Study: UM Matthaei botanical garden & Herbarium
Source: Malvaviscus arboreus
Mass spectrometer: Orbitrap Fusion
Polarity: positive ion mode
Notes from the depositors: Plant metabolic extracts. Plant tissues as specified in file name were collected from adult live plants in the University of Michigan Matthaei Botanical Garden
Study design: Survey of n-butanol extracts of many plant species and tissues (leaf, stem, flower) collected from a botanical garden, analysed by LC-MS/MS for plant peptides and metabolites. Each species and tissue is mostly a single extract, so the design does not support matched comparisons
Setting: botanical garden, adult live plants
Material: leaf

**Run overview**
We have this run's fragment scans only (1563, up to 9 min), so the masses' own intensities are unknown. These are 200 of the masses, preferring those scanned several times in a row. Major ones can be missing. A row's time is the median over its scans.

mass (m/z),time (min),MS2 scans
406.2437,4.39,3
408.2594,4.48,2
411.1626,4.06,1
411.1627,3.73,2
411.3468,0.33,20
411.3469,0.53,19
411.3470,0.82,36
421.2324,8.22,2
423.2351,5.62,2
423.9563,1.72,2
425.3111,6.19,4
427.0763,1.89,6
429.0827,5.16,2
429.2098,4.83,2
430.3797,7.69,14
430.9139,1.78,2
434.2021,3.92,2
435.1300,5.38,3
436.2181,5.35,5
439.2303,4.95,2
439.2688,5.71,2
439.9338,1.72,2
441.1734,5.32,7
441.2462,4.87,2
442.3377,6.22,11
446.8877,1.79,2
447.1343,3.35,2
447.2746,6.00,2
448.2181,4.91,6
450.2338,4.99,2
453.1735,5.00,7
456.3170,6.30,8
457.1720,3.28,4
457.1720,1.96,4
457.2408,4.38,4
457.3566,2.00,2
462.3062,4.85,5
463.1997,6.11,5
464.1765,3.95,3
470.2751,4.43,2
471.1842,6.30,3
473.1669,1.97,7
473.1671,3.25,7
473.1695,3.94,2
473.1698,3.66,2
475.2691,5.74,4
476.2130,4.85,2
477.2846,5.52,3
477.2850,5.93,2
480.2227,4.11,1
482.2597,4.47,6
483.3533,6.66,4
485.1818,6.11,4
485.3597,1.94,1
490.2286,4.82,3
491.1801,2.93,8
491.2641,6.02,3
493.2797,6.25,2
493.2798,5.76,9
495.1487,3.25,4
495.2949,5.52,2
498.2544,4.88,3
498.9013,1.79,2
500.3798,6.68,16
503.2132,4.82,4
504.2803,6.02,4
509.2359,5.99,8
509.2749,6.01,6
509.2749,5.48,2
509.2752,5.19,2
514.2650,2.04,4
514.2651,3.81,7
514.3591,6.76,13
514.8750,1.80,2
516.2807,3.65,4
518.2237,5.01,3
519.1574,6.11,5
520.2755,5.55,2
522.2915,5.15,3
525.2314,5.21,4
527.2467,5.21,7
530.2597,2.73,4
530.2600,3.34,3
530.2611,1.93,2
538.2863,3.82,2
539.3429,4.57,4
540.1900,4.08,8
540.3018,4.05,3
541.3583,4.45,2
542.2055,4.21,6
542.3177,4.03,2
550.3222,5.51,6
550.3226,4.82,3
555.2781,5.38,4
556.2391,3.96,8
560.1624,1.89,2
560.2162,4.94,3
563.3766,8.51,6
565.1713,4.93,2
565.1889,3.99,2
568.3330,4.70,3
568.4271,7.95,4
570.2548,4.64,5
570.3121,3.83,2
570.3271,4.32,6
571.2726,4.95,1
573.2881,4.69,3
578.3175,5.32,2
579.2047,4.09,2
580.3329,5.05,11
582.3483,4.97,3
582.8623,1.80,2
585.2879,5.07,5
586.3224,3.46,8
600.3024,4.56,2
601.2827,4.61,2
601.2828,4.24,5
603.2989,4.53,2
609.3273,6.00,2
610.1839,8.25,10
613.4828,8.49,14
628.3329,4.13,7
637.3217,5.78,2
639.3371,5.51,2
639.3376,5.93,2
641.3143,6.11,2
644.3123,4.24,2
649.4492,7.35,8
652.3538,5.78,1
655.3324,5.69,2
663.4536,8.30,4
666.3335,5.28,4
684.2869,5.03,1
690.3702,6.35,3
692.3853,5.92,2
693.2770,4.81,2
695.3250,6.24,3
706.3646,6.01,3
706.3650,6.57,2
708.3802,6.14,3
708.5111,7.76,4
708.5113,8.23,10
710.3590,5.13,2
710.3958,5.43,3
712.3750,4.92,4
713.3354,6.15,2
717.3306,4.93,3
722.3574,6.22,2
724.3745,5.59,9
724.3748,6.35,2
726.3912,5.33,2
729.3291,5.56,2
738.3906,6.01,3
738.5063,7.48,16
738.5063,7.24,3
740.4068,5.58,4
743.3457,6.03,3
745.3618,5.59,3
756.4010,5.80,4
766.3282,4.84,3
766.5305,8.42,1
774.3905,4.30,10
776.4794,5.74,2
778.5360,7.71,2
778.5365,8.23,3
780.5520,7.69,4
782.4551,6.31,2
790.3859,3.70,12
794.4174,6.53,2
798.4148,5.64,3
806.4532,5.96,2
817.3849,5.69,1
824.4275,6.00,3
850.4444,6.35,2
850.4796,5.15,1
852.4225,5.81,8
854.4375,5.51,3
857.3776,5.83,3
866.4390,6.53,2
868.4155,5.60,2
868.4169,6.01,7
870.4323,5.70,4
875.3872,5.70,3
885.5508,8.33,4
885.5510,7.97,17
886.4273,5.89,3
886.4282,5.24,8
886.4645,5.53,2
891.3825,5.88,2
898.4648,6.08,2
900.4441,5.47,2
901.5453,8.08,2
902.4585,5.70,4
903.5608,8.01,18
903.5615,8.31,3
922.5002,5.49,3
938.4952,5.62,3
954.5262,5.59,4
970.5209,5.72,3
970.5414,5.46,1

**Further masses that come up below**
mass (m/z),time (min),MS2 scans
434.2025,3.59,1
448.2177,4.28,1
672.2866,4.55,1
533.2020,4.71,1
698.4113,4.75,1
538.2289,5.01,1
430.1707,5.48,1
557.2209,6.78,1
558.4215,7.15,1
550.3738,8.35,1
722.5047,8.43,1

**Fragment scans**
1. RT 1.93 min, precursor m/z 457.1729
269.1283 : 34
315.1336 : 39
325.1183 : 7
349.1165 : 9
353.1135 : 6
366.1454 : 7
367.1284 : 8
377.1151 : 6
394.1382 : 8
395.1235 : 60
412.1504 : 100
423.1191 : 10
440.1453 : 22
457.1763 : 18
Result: [M+H]+ of C22H24N4O7; a weak lead is NC(=O)CC1NC(=O)C(N)Cc2ccc(O)c(c2)Oc2ccc(cc2)CC(C(=O)O)NC1=O or something close to it. Likely class: Carboxylic acids and derivatives.
Peak formulas, by exact mass:
m/z 457.1763 C22H25N4O7+ (precursor)
m/z 440.1453 C22H22N3O7+
m/z 412.1504 C21H22N3O6+
m/z 395.1235 C21H19N2O6+
m/z 394.1382 C21H20N3O5+
m/z 377.1151 C21H17N2O5+
m/z 367.1284 C20H19N2O5+
m/z 366.1454 C20H20N3O4+
m/z 353.1135 C19H17N2O5+
m/z 325.1183 C18H17N2O4+
m/z 315.1336 C17H19N2O4+
m/z 269.1283 C16H17N2O2+
Possible structures for C22H24N4O7 [M+H]+ (probability):
NC(=O)CC1NC(=O)C(N)Cc2ccc(O)c(c2)Oc2ccc(cc2)CC(C(=O)O)NC1=O: 0.18
NC(=O)CC1NC(=O)C(N)Cc2ccc(O)c(c2)Oc2cccc(c2)CC(C(=O)O)NC1=O: 0.18
none of these: 0.64

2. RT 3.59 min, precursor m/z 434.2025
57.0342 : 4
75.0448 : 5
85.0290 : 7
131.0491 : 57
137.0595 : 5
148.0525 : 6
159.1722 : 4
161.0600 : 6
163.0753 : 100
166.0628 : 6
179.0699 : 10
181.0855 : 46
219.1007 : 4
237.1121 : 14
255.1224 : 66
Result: [M+NH4]+ of C19H28O10; a weak lead is COc1cc(C=CCO)ccc1OC(CO)COC1OC(CO)C(O)C(O)C1O or something close to it.
Peak formulas, by exact mass:
m/z 255.1224 C13H19O5+
m/z 237.1121 C13H17O4+
m/z 219.1007 C13H15O3+
m/z 181.0855 C10H13O3+
m/z 179.0699 C10H11O3+
m/z 163.0753 C10H11O2+
m/z 161.0600 C10H9O2+
m/z 137.0595 C8H9O2+
m/z 131.0491 C9H7O+
m/z 85.0290 C4H5O2+
m/z 75.0448 C3H7O2+
m/z 57.0342 C3H5O+
Possible structures for C19H28O10 [M+NH4]+ (probability):
COc1cc(C=CCO)ccc1OC(CO)COC1OC(CO)C(O)C(O)C1O: 0.28
COc1cc(C=CCOC(CO)COC2OC(CO)C(O)C(O)C2O)ccc1O: 0.13
none of these: 0.59

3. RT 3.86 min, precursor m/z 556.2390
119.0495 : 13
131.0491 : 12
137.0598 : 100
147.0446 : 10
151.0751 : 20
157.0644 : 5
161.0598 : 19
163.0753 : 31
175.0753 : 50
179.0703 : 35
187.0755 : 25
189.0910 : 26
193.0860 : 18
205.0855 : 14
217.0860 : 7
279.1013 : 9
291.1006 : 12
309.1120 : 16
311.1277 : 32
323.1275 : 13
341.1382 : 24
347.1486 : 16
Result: COc1cc(C(O)C2COC(c3ccc(OC4OC(CO)C(O)C(O)C4O)c(OC)c3)C2CO)ccc1O or a close isomer (C26H34O12, [M+NH4]+). Likely class: Lignan glycosides.
Peak formulas, by exact mass:
m/z 347.1486 C19H23O6+
m/z 291.1006 C19H15O3+
m/z 279.1013 C18H15O3+
m/z 217.0860 C13H13O3+
m/z 205.0855 C12H13O3+
m/z 193.0860 C11H13O3+
m/z 189.0910 C12H13O2+
m/z 187.0755 C12H11O2+
m/z 179.0703 C10H11O3+
m/z 175.0753 C11H11O2+
m/z 163.0753 C10H11O2+
m/z 161.0598 C10H9O2+
m/z 157.0644 C11H9O+
m/z 151.0751 C9H11O2+
m/z 147.0446 C9H7O2+
m/z 137.0598 C8H9O2+
m/z 131.0491 C9H7O+
m/z 119.0495 C8H7O+
Possible structures for C26H34O12 [M+NH4]+ (probability):
olivil 4-O-glucopyranoside, COc1cc(CC2(O)COC(c3ccc(OC4OC(CO)C(O)C(O)C4O)c(OC)c3)C2CO)ccc1O: 0.08
COc1cc(C(O)C2COC(c3ccc(OC4OC(CO)C(O)C(O)C4O)c(OC)c3)C2CO)ccc1O: 0.08
Olivil 4'-O-glucoside, COc1cc(C2OCC(O)(Cc3ccc(OC4OC(CO)C(O)C(O)C4O)c(OC)c3)C2CO)ccc1O: 0.06
COc1cc2c(cc1O)CC(O)(CO)C(CO)C2c1ccc(OC2OC(CO)C(O)C(O)C2O)c(OC)c1: 0.05
Tanegoside (Not validated), COc1cc(C2OCC(C(OC3OC(CO)C(O)C(O)C3O)c3ccc(O)c(OC)c3)C2CO)ccc1O: 0.04
none of these: 0.69

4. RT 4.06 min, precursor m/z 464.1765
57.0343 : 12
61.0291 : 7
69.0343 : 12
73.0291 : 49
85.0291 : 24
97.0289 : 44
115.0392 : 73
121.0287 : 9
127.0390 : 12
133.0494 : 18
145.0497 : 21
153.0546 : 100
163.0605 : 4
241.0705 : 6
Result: [M+NH4]+, C19H26O12, COC(=O)c1ccccc1OC1OC(COC2OCC(O)C(O)C2O)C(O)C(O)C1O, Gaultherin [level 2] No standard was run, so an isomer is possible. Compound class: Organic oxygen compounds > Organooxygen compounds.
Peak formulas, by exact mass:
m/z 241.0705 C11H13O6+
m/z 163.0605 C6H11O5+
m/z 153.0546 C8H9O3+
m/z 145.0497 C6H9O4+
m/z 133.0494 C5H9O4+
m/z 127.0390 C6H7O3+
m/z 121.0287 C7H5O2+
m/z 115.0392 C5H7O3+
m/z 97.0289 C5H5O2+
m/z 85.0291 C4H5O2+
m/z 73.0291 C3H5O2+
m/z 69.0343 C4H5O+
m/z 61.0291 C2H5O2+
m/z 57.0343 C3H5O+

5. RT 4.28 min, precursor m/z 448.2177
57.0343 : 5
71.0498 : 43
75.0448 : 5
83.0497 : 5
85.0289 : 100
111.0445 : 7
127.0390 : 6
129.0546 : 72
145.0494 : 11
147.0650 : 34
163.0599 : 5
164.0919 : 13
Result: [M+NH4]+ of C20H30O10; a weak lead is CC1OC(OC2C(O)C(CO)OC(OCCc3ccccc3)C2O)C(O)C(O)C1O or something close to it. Likely class: Organooxygen compounds.
Peak formulas, by exact mass:
m/z 164.0919 C6H14NO4+
m/z 163.0599 C6H11O5+
m/z 147.0650 C6H11O4+
m/z 145.0494 C6H9O4+
m/z 129.0546 C6H9O3+
m/z 127.0390 C6H7O3+
m/z 111.0445 C6H7O2+
m/z 85.0289 C4H5O2+
m/z 83.0497 C5H7O+
m/z 75.0448 C3H7O2+
m/z 71.0498 C4H7O+
m/z 57.0343 C3H5O+

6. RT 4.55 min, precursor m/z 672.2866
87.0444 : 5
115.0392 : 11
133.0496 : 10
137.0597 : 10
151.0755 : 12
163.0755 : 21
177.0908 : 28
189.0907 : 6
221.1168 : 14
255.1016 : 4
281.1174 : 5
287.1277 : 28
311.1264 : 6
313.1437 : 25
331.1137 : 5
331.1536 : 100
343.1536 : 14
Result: [M+NH4]+ of C31H42O15; a weak lead is COc1cc(C2Oc3c(OC)cc(CCCO)cc3C2COC2OC(COC3OCC(O)(CO)C3O)C(O)C(O)C2O)ccc1O or something close to it. Likely class: 2-arylbenzofuran flavonoids.
Peak formulas, by exact mass:
m/z 343.1536 C20H23O5+
m/z 331.1536 C19H23O5+
m/z 331.1137 C25H15O+
m/z 313.1437 C19H21O4+
m/z 287.1277 C17H19O4+
m/z 281.1174 C18H17O3+
m/z 255.1016 C16H15O3+
m/z 221.1168 C13H17O3+
m/z 189.0907 C12H13O2+
m/z 177.0908 C11H13O2+
m/z 163.0755 C10H11O2+
m/z 151.0755 C9H11O2+
m/z 137.0597 C8H9O2+
m/z 133.0496 C5H9O4+
m/z 115.0392 C5H7O3+
m/z 87.0444 C4H7O2+
Possible structures for C31H42O15 [M+NH4]+ (probability):
COc1cc(C2Oc3c(OC)cc(CCCO)cc3C2COC2OC(COC3OCC(O)(CO)C3O)C(O)C(O)C2O)ccc1O: 0.14
COc1cc(C2Oc3c(OC)cc(CCCO)cc3C2CO)ccc1OC1OC(COC2OCC(O)(CO)C2O)C(O)C(O)C1O: 0.04
none of these: 0.82

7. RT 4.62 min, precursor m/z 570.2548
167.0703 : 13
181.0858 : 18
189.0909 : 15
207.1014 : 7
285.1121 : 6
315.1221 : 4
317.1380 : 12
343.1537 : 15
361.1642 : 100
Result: [M+NH4]+ of C27H36O12; a weak lead is COc1cc(C2Oc3c(OC)cc(CCCO)cc3C2COC2OC(CO)C(O)C(O)C2O)cc(OC)c1O or something close to it. Likely class: 2-arylbenzofuran flavonoids.
Peak formulas, by exact mass:
m/z 361.1642 C20H25O6+
m/z 343.1537 C20H23O5+
m/z 317.1380 C18H21O5+
m/z 315.1221 C18H19O5+
m/z 285.1121 C17H17O4+
m/z 207.1014 C12H15O3+
m/z 189.0909 C12H13O2+
m/z 181.0858 C10H13O3+
m/z 167.0703 C9H11O3+

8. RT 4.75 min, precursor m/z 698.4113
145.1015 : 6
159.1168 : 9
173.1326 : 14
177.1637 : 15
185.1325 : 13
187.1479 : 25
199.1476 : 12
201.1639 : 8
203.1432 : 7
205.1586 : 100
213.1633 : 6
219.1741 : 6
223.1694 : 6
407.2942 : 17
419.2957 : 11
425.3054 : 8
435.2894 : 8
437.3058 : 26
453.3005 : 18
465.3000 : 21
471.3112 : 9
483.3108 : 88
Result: [M+NH4]+ of C36H56O12; a weak lead is CC1(C)CCC2(C(=O)OC3OC(CO)C(O)C(O)C3O)CCC3(C)C(=CCC4C5(C)CC(O)C(O)C(C)(OC=O)C5CCC43C)C2C1O or something close to it.

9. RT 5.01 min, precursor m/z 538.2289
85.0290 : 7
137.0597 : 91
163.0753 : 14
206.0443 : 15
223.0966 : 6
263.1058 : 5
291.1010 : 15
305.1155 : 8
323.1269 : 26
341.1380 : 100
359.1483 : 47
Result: [M+NH4]+ of C26H32O11; a weak lead is Matairesinoside, COc1cc(CC2COC(=O)C2Cc2ccc(OC3OC(CO)C(O)C(O)C3O)c(OC)c2)ccc1O or something close to it. Likely class: Lignan glycosides.
Peak formulas, by exact mass:
m/z 359.1483 C20H23O6+
m/z 341.1380 C20H21O5+
m/z 291.1010 C19H15O3+
m/z 263.1058 C18H15O2+
m/z 223.0966 C12H15O4+
m/z 206.0443 C10H8NO4+
m/z 163.0753 C10H11O2+
m/z 137.0597 C8H9O2+
m/z 85.0290 C4H5O2+

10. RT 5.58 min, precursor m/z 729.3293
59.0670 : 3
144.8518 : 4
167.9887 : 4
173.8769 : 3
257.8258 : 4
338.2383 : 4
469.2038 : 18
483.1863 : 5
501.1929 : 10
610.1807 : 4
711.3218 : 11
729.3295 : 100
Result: A weak lead: MGDG 24:4;O6, C33H54O16, [M+Na]+. This ion alone may not settle the call.
Peak formulas, by exact mass:
m/z 729.3295 C33H54NaO16+ (precursor)
m/z 711.3218 C33H52NaO15+
m/z 501.1929 C21H34NaO12+
m/z 469.2038 C21H34NaO10+

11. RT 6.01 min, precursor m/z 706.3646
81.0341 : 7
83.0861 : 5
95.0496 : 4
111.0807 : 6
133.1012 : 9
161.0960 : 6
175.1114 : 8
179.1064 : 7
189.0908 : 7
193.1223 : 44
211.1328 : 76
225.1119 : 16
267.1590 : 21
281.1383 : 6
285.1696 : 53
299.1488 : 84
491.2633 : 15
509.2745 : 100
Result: A weak lead: MGDG 24:5;O5, C33H52O15, [M+NH4]+.
Peak formulas, by exact mass:
m/z 509.2745 C27H41O9+
m/z 299.1488 C15H23O6+
m/z 285.1696 C15H25O5+
m/z 281.1383 C15H21O5+
m/z 267.1590 C15H23O4+
m/z 225.1119 C12H17O4+
m/z 211.1328 C12H19O3+
m/z 193.1223 C12H17O2+
m/z 189.0908 C12H13O2+
m/z 179.1064 C11H15O2+
m/z 175.1114 C12H15O+
m/z 161.0960 C11H13O+
m/z 133.1012 C10H13+
m/z 111.0807 C7H11O+
m/z 95.0496 C6H7O+
m/z 83.0861 C6H11+
m/z 81.0341 C5H5O+

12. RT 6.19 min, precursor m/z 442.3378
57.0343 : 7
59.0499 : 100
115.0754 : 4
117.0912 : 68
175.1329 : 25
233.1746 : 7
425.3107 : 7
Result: [M+NH4]+ of C21H44O8, probably PPG (7), CC(O)COC(C)COC(C)COC(C)COC(C)COC(C)COC(C)CO. Likely class: Organooxygen compounds.
Peak formulas, by exact mass:
m/z 425.3107 C21H45O8+
m/z 233.1746 C12H25O4+
m/z 175.1329 C9H19O3+
m/z 117.0912 C6H13O2+
m/z 115.0754 C6H11O2+
m/z 59.0499 C3H7O+
m/z 57.0343 C3H5O+
Possible structures for C21H44O8 [M+NH4]+ (probability):
PPG (7), CC(O)COC(C)COC(C)COC(C)COC(C)COC(C)COC(C)CO: 0.86
CC(O)COCC(C)OCC(C)OCC(C)OCC(C)OCC(C)OCC(C)O: 0.03
none of these: 0.11

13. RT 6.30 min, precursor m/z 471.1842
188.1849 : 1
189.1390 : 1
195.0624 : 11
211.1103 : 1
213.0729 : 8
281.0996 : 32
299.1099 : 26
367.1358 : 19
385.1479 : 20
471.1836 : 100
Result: [M+Na]+ of C20H32O11, probably CC(O)CC(=O)OC(C)CC(=O)OC(C)CC(=O)OC(C)CC(=O)OC(C)CC(=O)O. Likely class: Carboxylic acids and derivatives.
Peak formulas, by exact mass:
m/z 471.1836 C20H32NaO11+ (precursor)
m/z 367.1358 C16H24NaO8+
m/z 299.1099 C12H20NaO7+
m/z 281.0996 C12H18NaO6+
m/z 213.0729 C8H14NaO5+
m/z 211.1103 C13H16NaO+
m/z 195.0624 C8H12NaO4+
Possible structures for C20H32O11 [M+Na]+ (probability):
CC(O)CC(=O)OC(C)CC(=O)OC(C)CC(=O)OC(C)CC(=O)OC(C)CC(=O)O: 0.78
none of these: 0.22

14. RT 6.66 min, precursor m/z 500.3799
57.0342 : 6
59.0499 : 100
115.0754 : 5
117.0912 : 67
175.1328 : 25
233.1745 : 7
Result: [M+NH4]+ of C24H50O9, probably PPG (8), CC(O)COC(C)COC(C)COC(C)COC(C)COC(C)COC(C)COC(C)CO. Likely class: Organooxygen compounds.
Peak formulas, by exact mass:
m/z 233.1745 C12H25O4+
m/z 175.1328 C9H19O3+
m/z 117.0912 C6H13O2+
m/z 115.0754 C6H11O2+
m/z 59.0499 C3H7O+
m/z 57.0342 C3H5O+
Possible structures for C24H50O9 [M+NH4]+ (probability):
PPG (8), CC(O)COC(C)COC(C)COC(C)COC(C)COC(C)COC(C)COC(C)CO: 0.72
CC(O)COC(C)COC(C)COC(C)COCC(C)OCC(C)OCC(C)OCC(C)O: 0.06
none of these: 0.22

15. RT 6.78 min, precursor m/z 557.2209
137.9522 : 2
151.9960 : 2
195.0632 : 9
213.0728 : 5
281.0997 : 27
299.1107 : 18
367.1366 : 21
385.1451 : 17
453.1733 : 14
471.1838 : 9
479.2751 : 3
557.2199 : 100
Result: [M+Na]+ of C24H38O13, probably CC(O)CC(=O)OC(C)CC(=O)OC(C)CC(=O)OC(C)CC(=O)OC(C)CC(=O)OC(C)CC(=O)O. Likely class: Carboxylic acids and derivatives.
Peak formulas, by exact mass:
m/z 557.2199 C24H38NaO13+ (precursor)
m/z 471.1838 C20H32NaO11+
m/z 453.1733 C20H30NaO10+
m/z 367.1366 C16H24NaO8+
m/z 299.1107 C12H20NaO7+
m/z 281.0997 C12H18NaO6+
m/z 213.0728 C8H14NaO5+
m/z 195.0632 C8H12NaO4+
Possible structures for C24H38O13 [M+Na]+ (probability):
CC(O)CC(=O)OC(C)CC(=O)OC(C)CC(=O)OC(C)CC(=O)OC(C)CC(=O)OC(C)CC(=O)O: 0.79
none of these: 0.21

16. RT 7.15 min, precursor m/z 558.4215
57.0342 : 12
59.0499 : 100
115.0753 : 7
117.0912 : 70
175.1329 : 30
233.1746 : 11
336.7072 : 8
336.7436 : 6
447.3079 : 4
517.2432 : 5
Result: [M+NH4]+ of C27H56O10: PPG (9), CC(O)COC(C)COC(C)COC(C)COC(C)COC(C)COC(C)COC(C)COC(C)CO. Likely class: Organooxygen compounds.
Peak formulas, by exact mass:
m/z 233.1746 C12H25O4+
m/z 175.1329 C9H19O3+
m/z 117.0912 C6H13O2+
m/z 115.0753 C6H11O2+
m/z 59.0499 C3H7O+
m/z 57.0342 C3H5O+
Possible structures for C27H56O10 [M+NH4]+ (probability):
PPG (9), CC(O)COC(C)COC(C)COC(C)COC(C)COC(C)COC(C)COC(C)COC(C)CO: 0.95
none of these: 0.05

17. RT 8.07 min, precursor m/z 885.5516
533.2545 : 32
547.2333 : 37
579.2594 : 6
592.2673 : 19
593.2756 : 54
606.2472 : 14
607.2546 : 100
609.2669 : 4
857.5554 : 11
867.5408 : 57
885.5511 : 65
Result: [M+H]+ of C55H72N4O6; a weak lead is Pheophytin-b, C=Cc1c(C)c2cc3nc(c4c5[nH]c(cc6nc(cc1[nH]2)C(C=O)=C6CC)c(C)c5C(=O)C4C(=O)OC)C(CCC(=O)OCC=C(C)CCCC(C)CCCC(C)CCCC(C)C)C3C or something close to it. Likely class: Tetrapyrroles and derivatives. A better scan would help confirm this.
Peak formulas, by exact mass:
m/z 885.5511 C55H73N4O6+ (precursor)
m/z 867.5408 C55H71N4O5+
m/z 857.5554 C54H73N4O5+
m/z 607.2546 C35H35N4O6+
m/z 606.2472 C35H34N4O6+•
m/z 593.2756 C35H37N4O5+
m/z 592.2673 C37H38NO6+
m/z 579.2594 C34H35N4O5+
m/z 547.2333 C33H31N4O4+
m/z 533.2545 C33H33N4O3+

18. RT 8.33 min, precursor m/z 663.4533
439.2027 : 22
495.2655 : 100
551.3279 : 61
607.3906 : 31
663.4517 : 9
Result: Putatively Tris(2,4-di-tert-butylphenyl)phosphate (C42H63O4P, [M+H]+): CC(C)(C)c1ccc(OP(=O)(Oc2ccc(C(C)(C)C)cc2C(C)(C)C)Oc2ccc(C(C)(C)C)cc2C(C)(C)C)c(C(C)(C)C)c1. Class: Organic acids and derivatives > Organic phosphoric acids and derivatives.
Peak formulas, by exact mass:
m/z 663.4517 C42H64O4P+ (precursor)
m/z 607.3906 C38H56O4P+
m/z 551.3279 C34H48O4P+
m/z 495.2655 C30H40O4P+
m/z 439.2027 C26H32O4P+

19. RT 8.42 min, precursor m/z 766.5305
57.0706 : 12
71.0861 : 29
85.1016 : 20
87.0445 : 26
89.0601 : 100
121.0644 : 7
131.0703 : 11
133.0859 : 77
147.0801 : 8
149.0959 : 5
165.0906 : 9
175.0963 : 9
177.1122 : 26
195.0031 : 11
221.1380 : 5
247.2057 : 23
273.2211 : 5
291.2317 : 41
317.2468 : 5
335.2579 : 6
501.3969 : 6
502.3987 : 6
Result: [M+NH4]+ of C39H72O13; a weak lead is CCCCCCCCCc1ccc(OCCOCCOCCOCCOCCOCCOCCOCCOCCOCCOCCOCCO)cc1 or something close to it.
Peak formulas, by exact mass:
m/z 335.2579 C21H35O3+
m/z 317.2468 C21H33O2+
m/z 291.2317 C19H31O2+
m/z 273.2211 C19H29O+
m/z 247.2057 C17H27O+
m/z 221.1380 C10H21O5+
m/z 177.1122 C8H17O4+
m/z 175.0963 C8H15O4+
m/z 165.0906 C10H13O2+
m/z 149.0959 C10H13O+
m/z 147.0801 C10H11O+
m/z 133.0859 C6H13O3+
m/z 131.0703 C6H11O3+
m/z 121.0644 C8H9O+
m/z 89.0601 C4H9O2+
m/z 87.0445 C4H7O2+
m/z 85.1016 C6H13+
m/z 71.0861 C5H11+
m/z 57.0706 C4H9+
Possible structures for C39H72O13 [M+NH4]+ (probability):
CCCCCCCCCc1ccc(OCCOCCOCCOCCOCCOCCOCCOCCOCCOCCOCCOCCO)cc1: 0.33
CCCCCCC(C)(C)c1ccc(OCCOCCOCCOCCOCCOCCOCCOCCOCCOCCOCCOCCO)cc1: 0.04
none of these: 0.63

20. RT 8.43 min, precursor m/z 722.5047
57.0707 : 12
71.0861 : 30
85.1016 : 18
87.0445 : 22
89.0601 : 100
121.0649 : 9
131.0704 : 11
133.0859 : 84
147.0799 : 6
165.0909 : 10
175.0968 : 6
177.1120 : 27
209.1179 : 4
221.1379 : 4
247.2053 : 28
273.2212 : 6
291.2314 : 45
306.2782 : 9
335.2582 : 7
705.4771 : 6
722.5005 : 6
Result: [M+NH4]+ of C37H68O12; a weak lead is CCCCCCCCCc1ccc(OCCOCCOCCOCCOCCOCCOCCOCCOCCOCCOCCO)cc1 or something close to it. Likely class: Phenol ethers.
Peak formulas, by exact mass:
m/z 722.5005 C37H72NO12+ (precursor)
m/z 705.4771 C37H69O12+
m/z 335.2582 C21H35O3+
m/z 306.2782 C20H36NO+
m/z 291.2314 C19H31O2+
m/z 273.2212 C19H29O+
m/z 247.2053 C17H27O+
m/z 221.1379 C10H21O5+
m/z 209.1179 C12H17O3+
m/z 177.1120 C8H17O4+
m/z 175.0968 C8H15O4+
m/z 165.0909 C10H13O2+
m/z 147.0799 C10H11O+
m/z 133.0859 C6H13O3+
m/z 131.0704 C6H11O3+
m/z 121.0649 C8H9O+
m/z 89.0601 C4H9O2+
m/z 87.0445 C4H7O2+
m/z 85.1016 C6H13+
m/z 71.0861 C5H11+
m/z 57.0707 C4H9+
Possible structures for C37H68O12 [M+NH4]+ (probability):
CCCCCCCCCc1ccc(OCCOCCOCCOCCOCCOCCOCCOCCOCCOCCOCCO)cc1: 0.37
CCCCCCC(C)(C)c1ccc(OCCOCCOCCOCCOCCOCCOCCOCCOCCOCCOCCO)cc1: 0.11
CCC(C)CCC(CC)c1ccc(OCCOCCOCCOCCOCCOCCOCCOCCOCCOCCOCCO)cc1: 0.06
none of these: 0.46

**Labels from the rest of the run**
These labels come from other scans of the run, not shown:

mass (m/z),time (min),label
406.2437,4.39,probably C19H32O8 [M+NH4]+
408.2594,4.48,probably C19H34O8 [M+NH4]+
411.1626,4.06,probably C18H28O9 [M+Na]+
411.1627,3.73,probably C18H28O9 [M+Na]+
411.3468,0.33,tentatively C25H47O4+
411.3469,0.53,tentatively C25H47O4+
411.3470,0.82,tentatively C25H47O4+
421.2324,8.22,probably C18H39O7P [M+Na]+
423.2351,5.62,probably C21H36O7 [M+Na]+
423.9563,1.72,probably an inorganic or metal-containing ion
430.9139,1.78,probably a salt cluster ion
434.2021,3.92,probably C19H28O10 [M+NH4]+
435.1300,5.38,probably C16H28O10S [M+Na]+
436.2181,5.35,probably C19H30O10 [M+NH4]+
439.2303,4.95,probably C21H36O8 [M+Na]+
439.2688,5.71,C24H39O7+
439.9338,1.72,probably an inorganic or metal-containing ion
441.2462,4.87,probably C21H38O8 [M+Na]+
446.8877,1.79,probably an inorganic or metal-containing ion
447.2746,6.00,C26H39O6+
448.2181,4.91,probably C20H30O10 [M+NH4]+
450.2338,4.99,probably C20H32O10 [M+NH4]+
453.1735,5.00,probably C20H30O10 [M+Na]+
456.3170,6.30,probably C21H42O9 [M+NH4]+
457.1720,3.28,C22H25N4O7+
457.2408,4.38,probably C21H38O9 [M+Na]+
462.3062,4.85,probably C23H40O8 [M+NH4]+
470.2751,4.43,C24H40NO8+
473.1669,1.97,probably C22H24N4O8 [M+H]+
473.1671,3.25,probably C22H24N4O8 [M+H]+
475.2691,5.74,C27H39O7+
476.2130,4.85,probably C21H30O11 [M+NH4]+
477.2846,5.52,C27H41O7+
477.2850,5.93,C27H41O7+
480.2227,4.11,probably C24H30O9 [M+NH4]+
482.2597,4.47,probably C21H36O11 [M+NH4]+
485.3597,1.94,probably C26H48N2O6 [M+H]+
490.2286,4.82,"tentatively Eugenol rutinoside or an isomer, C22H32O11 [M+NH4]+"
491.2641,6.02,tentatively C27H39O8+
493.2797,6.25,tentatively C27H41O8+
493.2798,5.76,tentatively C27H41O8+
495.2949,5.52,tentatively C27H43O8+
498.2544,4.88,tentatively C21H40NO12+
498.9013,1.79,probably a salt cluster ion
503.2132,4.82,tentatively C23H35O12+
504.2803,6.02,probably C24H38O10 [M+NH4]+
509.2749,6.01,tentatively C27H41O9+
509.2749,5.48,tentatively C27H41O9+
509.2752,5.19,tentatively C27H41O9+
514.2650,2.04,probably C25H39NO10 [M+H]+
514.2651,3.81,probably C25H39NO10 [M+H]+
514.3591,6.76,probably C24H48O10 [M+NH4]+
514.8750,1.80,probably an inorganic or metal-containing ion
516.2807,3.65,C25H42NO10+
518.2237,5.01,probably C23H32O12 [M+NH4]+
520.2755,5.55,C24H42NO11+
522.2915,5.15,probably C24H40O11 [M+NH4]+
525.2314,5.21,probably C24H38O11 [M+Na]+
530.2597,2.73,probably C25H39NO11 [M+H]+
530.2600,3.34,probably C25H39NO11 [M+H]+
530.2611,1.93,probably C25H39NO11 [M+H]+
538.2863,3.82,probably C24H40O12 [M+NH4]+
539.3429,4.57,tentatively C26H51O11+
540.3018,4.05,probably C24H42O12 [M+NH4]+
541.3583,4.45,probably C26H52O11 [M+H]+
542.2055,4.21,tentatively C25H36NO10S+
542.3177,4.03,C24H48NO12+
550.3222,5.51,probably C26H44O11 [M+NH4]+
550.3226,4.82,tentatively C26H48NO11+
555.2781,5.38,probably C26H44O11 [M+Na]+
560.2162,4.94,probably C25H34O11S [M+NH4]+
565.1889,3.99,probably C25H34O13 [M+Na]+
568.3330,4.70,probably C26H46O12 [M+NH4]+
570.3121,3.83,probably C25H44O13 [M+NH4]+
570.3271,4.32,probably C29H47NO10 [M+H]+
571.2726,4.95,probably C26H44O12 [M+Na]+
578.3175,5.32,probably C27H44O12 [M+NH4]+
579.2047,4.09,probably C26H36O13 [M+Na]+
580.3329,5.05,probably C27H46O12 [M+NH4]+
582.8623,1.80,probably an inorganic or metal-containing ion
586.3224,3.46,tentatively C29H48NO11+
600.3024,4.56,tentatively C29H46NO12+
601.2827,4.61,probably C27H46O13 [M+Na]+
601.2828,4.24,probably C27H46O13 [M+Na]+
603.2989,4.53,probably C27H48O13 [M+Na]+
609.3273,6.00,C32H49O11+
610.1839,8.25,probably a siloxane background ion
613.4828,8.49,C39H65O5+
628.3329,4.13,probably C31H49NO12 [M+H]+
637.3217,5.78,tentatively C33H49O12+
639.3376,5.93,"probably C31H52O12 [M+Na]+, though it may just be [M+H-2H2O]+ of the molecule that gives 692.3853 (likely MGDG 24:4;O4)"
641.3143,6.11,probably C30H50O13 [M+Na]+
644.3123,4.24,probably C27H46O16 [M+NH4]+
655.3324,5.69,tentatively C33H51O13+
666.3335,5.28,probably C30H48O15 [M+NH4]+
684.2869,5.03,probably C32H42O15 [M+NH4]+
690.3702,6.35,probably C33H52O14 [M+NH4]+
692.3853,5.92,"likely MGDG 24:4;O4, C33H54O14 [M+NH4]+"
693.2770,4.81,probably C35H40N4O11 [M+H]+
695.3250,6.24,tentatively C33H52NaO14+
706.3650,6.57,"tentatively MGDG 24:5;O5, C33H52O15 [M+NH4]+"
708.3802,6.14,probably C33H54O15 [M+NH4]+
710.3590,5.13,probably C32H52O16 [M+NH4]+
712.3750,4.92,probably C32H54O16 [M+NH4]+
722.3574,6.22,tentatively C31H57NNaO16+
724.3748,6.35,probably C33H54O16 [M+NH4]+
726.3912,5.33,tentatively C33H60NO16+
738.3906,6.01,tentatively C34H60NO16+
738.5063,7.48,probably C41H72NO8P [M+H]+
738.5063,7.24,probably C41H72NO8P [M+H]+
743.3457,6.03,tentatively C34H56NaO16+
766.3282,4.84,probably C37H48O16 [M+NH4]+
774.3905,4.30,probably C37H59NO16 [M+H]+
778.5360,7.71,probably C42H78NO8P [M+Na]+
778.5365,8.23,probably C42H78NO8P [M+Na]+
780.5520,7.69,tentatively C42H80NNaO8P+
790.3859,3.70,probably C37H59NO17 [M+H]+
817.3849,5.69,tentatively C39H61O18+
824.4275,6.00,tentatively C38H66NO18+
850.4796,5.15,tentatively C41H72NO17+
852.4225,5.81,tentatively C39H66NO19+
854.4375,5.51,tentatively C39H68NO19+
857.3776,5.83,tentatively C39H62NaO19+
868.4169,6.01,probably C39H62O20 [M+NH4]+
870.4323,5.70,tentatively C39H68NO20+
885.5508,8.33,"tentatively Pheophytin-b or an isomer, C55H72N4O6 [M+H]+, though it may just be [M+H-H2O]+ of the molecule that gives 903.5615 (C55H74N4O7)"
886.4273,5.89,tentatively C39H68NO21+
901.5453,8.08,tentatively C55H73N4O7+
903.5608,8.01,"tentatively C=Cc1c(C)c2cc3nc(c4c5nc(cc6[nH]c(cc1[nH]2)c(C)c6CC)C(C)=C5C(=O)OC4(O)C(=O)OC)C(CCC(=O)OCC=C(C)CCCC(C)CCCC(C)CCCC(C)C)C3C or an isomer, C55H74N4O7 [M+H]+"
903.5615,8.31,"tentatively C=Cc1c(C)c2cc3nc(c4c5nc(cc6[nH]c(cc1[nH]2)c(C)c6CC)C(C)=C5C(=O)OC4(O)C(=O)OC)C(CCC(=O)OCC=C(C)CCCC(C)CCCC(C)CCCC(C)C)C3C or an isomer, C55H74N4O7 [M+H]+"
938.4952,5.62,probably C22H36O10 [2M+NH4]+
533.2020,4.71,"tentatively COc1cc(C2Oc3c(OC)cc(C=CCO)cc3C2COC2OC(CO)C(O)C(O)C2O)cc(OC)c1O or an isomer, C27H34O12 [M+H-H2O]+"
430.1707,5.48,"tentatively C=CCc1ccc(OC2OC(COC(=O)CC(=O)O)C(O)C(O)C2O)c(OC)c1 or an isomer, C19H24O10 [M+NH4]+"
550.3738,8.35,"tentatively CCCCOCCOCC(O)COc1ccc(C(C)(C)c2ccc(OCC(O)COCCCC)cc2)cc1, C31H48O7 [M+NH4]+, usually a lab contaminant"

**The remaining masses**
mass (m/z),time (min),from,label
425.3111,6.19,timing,"probably [M+H]+ of the molecule that gives 442.3377 (likely PPG (7)), usually a lab contaminant"
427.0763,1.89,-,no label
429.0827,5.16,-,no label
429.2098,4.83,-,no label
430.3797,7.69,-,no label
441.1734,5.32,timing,probably [M+Na]+ of the molecule that gives 436.2181 (C19H30O10)
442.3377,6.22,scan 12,"likely PPG (7), C21H44O8 [M+NH4]+, usually a lab contaminant"
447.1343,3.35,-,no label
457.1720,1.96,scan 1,"tentatively NC(=O)CC1NC(=O)C(N)Cc2ccc(O)c(c2)Oc2ccc(cc2)CC(C(=O)O)NC1=O or an isomer, C22H24N4O7 [M+H]+"
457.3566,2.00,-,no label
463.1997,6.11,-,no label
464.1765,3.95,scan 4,"putatively Gaultherin or an isomer, C19H26O12 [M+NH4]+"
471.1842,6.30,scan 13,"likely CC(O)CC(=O)OC(C)CC(=O)OC(C)CC(=O)OC(C)CC(=O)OC(C)CC(=O)O, C20H32O11 [M+Na]+"
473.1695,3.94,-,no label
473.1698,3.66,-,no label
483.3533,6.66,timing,"probably [M+H]+ of the molecule that gives 500.3798 (likely PPG (8)), usually a lab contaminant"
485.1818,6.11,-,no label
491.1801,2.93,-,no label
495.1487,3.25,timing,probably [M+Na]+ of the molecule that gives 473.1671 (C22H24N4O8)
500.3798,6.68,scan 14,"likely PPG (8), C24H50O9 [M+NH4]+, usually a lab contaminant"
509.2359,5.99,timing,probably [M+Na]+ of the molecule that gives 504.2803 (C24H38O10)
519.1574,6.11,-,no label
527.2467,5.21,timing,probably [M+Na]+ of the molecule that gives 522.2915 (C24H40O11)
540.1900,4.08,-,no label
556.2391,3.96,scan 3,"COc1cc(C(O)C2COC(c3ccc(OC4OC(CO)C(O)C(O)C4O)c(OC)c3)C2CO)ccc1O or an isomer, C26H34O12 [M+NH4]+"
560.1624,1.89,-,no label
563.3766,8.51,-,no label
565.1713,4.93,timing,probably [M+Na]+ of the molecule that gives 560.2162 (C25H34O11S)
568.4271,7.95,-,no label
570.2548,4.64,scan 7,"tentatively COc1cc(C2Oc3c(OC)cc(CCCO)cc3C2COC2OC(CO)C(O)C(O)C2O)cc(OC)c1O or an isomer, C27H36O12 [M+NH4]+"
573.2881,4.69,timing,probably [M+Na]+ of the molecule that gives 568.3330 (C26H46O12)
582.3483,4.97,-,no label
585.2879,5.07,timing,probably [M+Na]+ of the molecule that gives 580.3329 (C27H46O12)
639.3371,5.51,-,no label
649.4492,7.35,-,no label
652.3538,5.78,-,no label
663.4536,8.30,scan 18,"putatively Tris(2,4-di-tert-butylphenyl)phosphate, C42H63O4P [M+H]+, usually a lab contaminant"
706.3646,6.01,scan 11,"tentatively MGDG 24:5;O5, C33H52O15 [M+NH4]+"
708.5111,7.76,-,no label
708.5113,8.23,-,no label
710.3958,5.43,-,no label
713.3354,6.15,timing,probably [M+Na]+ of the molecule that gives 708.3802 (C33H54O15)
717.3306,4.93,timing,probably [M+Na]+ of the molecule that gives 712.3750 (C32H54O16)
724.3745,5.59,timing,probably [M+NH4]+ of the molecule that gives 729.3291 (tentatively MGDG 24:4;O6)
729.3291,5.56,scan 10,"tentatively MGDG 24:4;O6, C33H54O16 [M+Na]+"
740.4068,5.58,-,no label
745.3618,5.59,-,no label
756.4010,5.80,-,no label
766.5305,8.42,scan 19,"tentatively CCCCCCCCCc1ccc(OCCOCCOCCOCCOCCOCCOCCOCCOCCOCCOCCOCCO)cc1 or an isomer, C39H72O13 [M+NH4]+, usually a lab contaminant"
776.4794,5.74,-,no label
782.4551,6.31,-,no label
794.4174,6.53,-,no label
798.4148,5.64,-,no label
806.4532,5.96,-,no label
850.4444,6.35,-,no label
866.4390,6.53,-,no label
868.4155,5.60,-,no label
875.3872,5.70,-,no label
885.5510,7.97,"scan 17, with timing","tentatively Pheophytin-b or an isomer, C55H72N4O6 [M+H]+, though it may just be [M+H-H2O]+ of the molecule that gives 903.5608 (C55H74N4O7)"
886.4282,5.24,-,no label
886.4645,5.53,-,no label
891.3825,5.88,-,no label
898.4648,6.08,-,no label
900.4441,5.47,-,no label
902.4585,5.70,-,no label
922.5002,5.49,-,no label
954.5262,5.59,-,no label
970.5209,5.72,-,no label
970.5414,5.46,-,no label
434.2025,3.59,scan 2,"tentatively COc1cc(C=CCO)ccc1OC(CO)COC1OC(CO)C(O)C(O)C1O or an isomer, C19H28O10 [M+NH4]+"
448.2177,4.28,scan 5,"tentatively CC1OC(OC2C(O)C(CO)OC(OCCc3ccccc3)C2O)C(O)C(O)C1O or an isomer, C20H30O10 [M+NH4]+"
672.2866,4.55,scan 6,"tentatively COc1cc(C2Oc3c(OC)cc(CCCO)cc3C2COC2OC(COC3OCC(O)(CO)C3O)C(O)C(O)C2O)ccc1O or an isomer, C31H42O15 [M+NH4]+"
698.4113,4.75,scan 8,"tentatively CC1(C)CCC2(C(=O)OC3OC(CO)C(O)C(O)C3O)CCC3(C)C(=CCC4C5(C)CC(O)C(O)C(C)(OC=O)C5CCC43C)C2C1O or an isomer, C36H56O12 [M+NH4]+"
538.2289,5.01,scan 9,"tentatively Matairesinoside or an isomer, C26H32O11 [M+NH4]+"
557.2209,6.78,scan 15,"likely CC(O)CC(=O)OC(C)CC(=O)OC(C)CC(=O)OC(C)CC(=O)OC(C)CC(=O)OC(C)CC(=O)O, C24H38O13 [M+Na]+, usually a lab contaminant"
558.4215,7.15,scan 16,"PPG (9), C27H56O10 [M+NH4]+, usually a lab contaminant"
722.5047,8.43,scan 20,"tentatively CCCCCCCCCc1ccc(OCCOCCOCCOCCOCCOCCOCCOCCOCCOCCOCCO)cc1 or an isomer, C37H68O12 [M+NH4]+, usually a lab contaminant"

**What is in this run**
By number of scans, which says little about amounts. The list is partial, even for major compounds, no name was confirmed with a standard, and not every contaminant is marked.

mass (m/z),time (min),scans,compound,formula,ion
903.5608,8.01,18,tentatively C=Cc1c(C)c2cc3nc(c4c5nc(cc6[nH]c(cc1[nH]2)c(C)c6CC)C(C)=C5C(=O)OC4(O)C(=O)OC)C(CCC(=O)OCC=C(C)CCCC(C)CCCC(C)CCCC(C)C)C3C or an isomer,C55H74N4O7,[M+H]+
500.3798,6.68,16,"likely PPG (8), usually a lab contaminant",C24H50O9,[M+NH4]+
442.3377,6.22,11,"likely PPG (7), usually a lab contaminant",C21H44O8,[M+NH4]+
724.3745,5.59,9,tentatively MGDG 24:4;O6,C33H54O16,probably [M+NH4]+
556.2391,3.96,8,COc1cc(C(O)C2COC(c3ccc(OC4OC(CO)C(O)C(O)C4O)c(OC)c3)C2CO)ccc1O or an isomer,C26H34O12,[M+NH4]+
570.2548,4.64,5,tentatively COc1cc(C2Oc3c(OC)cc(CCCO)cc3C2COC2OC(CO)C(O)C(O)C2O)cc(OC)c1O or an isomer,C27H36O12,[M+NH4]+
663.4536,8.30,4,"putatively Tris(2,4-di-tert-butylphenyl)phosphate, usually a lab contaminant",C42H63O4P,[M+H]+
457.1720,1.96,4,tentatively NC(=O)CC1NC(=O)C(N)Cc2ccc(O)c(c2)Oc2ccc(cc2)CC(C(=O)O)NC1=O or an isomer,C22H24N4O7,[M+H]+
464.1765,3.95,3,putatively Gaultherin or an isomer,C19H26O12,[M+NH4]+
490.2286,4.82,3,tentatively Eugenol rutinoside or an isomer,C22H32O11,[M+NH4]+
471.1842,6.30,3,likely CC(O)CC(=O)OC(C)CC(=O)OC(C)CC(=O)OC(C)CC(=O)OC(C)CC(=O)O,C20H32O11,[M+Na]+
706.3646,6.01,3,tentatively MGDG 24:5;O5,C33H52O15,[M+NH4]+
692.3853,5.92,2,likely MGDG 24:4;O4,C33H54O14,[M+NH4]+
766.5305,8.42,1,"tentatively CCCCCCCCCc1ccc(OCCOCCOCCOCCOCCOCCOCCOCCOCCOCCOCCOCCO)cc1 or an isomer, usually a lab contaminant",C39H72O13,[M+NH4]+
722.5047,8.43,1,"tentatively CCCCCCCCCc1ccc(OCCOCCOCCOCCOCCOCCOCCOCCOCCOCCOCCO)cc1 or an isomer, usually a lab contaminant",C37H68O12,[M+NH4]+
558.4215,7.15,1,"PPG (9), usually a lab contaminant",C27H56O10,[M+NH4]+
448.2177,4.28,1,tentatively CC1OC(OC2C(O)C(CO)OC(OCCc3ccccc3)C2O)C(O)C(O)C1O or an isomer,C20H30O10,[M+NH4]+
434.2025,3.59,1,tentatively COc1cc(C=CCO)ccc1OC(CO)COC1OC(CO)C(O)C(O)C1O or an isomer,C19H28O10,[M+NH4]+
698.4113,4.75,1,tentatively CC1(C)CCC2(C(=O)OC3OC(CO)C(O)C(O)C3O)CCC3(C)C(=CCC4C5(C)CC(O)C(O)C(C)(OC=O)C5CCC43C)C2C1O or an isomer,C36H56O12,[M+NH4]+
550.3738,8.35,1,"tentatively CCCCOCCOCC(O)COc1ccc(C(C)(C)c2ccc(OCC(O)COCCCC)cc2)cc1, usually a lab contaminant",C31H48O7,[M+NH4]+
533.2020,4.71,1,tentatively COc1cc(C2Oc3c(OC)cc(C=CCO)cc3C2COC2OC(CO)C(O)C(O)C2O)cc(OC)c1O or an isomer,C27H34O12,[M+H-H2O]+
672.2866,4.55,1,tentatively COc1cc(C2Oc3c(OC)cc(CCCO)cc3C2COC2OC(COC3OCC(O)(CO)C3O)C(O)C(O)C2O)ccc1O or an isomer,C31H42O15,[M+NH4]+
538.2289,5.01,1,tentatively Matairesinoside or an isomer,C26H32O11,[M+NH4]+
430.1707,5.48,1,tentatively C=CCc1ccc(OC2OC(COC(=O)CC(=O)O)C(O)C(O)C2O)c(OC)c1 or an isomer,C19H24O10,[M+NH4]+
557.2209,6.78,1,"likely CC(O)CC(=O)OC(C)CC(=O)OC(C)CC(=O)OC(C)CC(=O)OC(C)CC(=O)OC(C)CC(=O)O, usually a lab contaminant",C24H38O13,[M+Na]+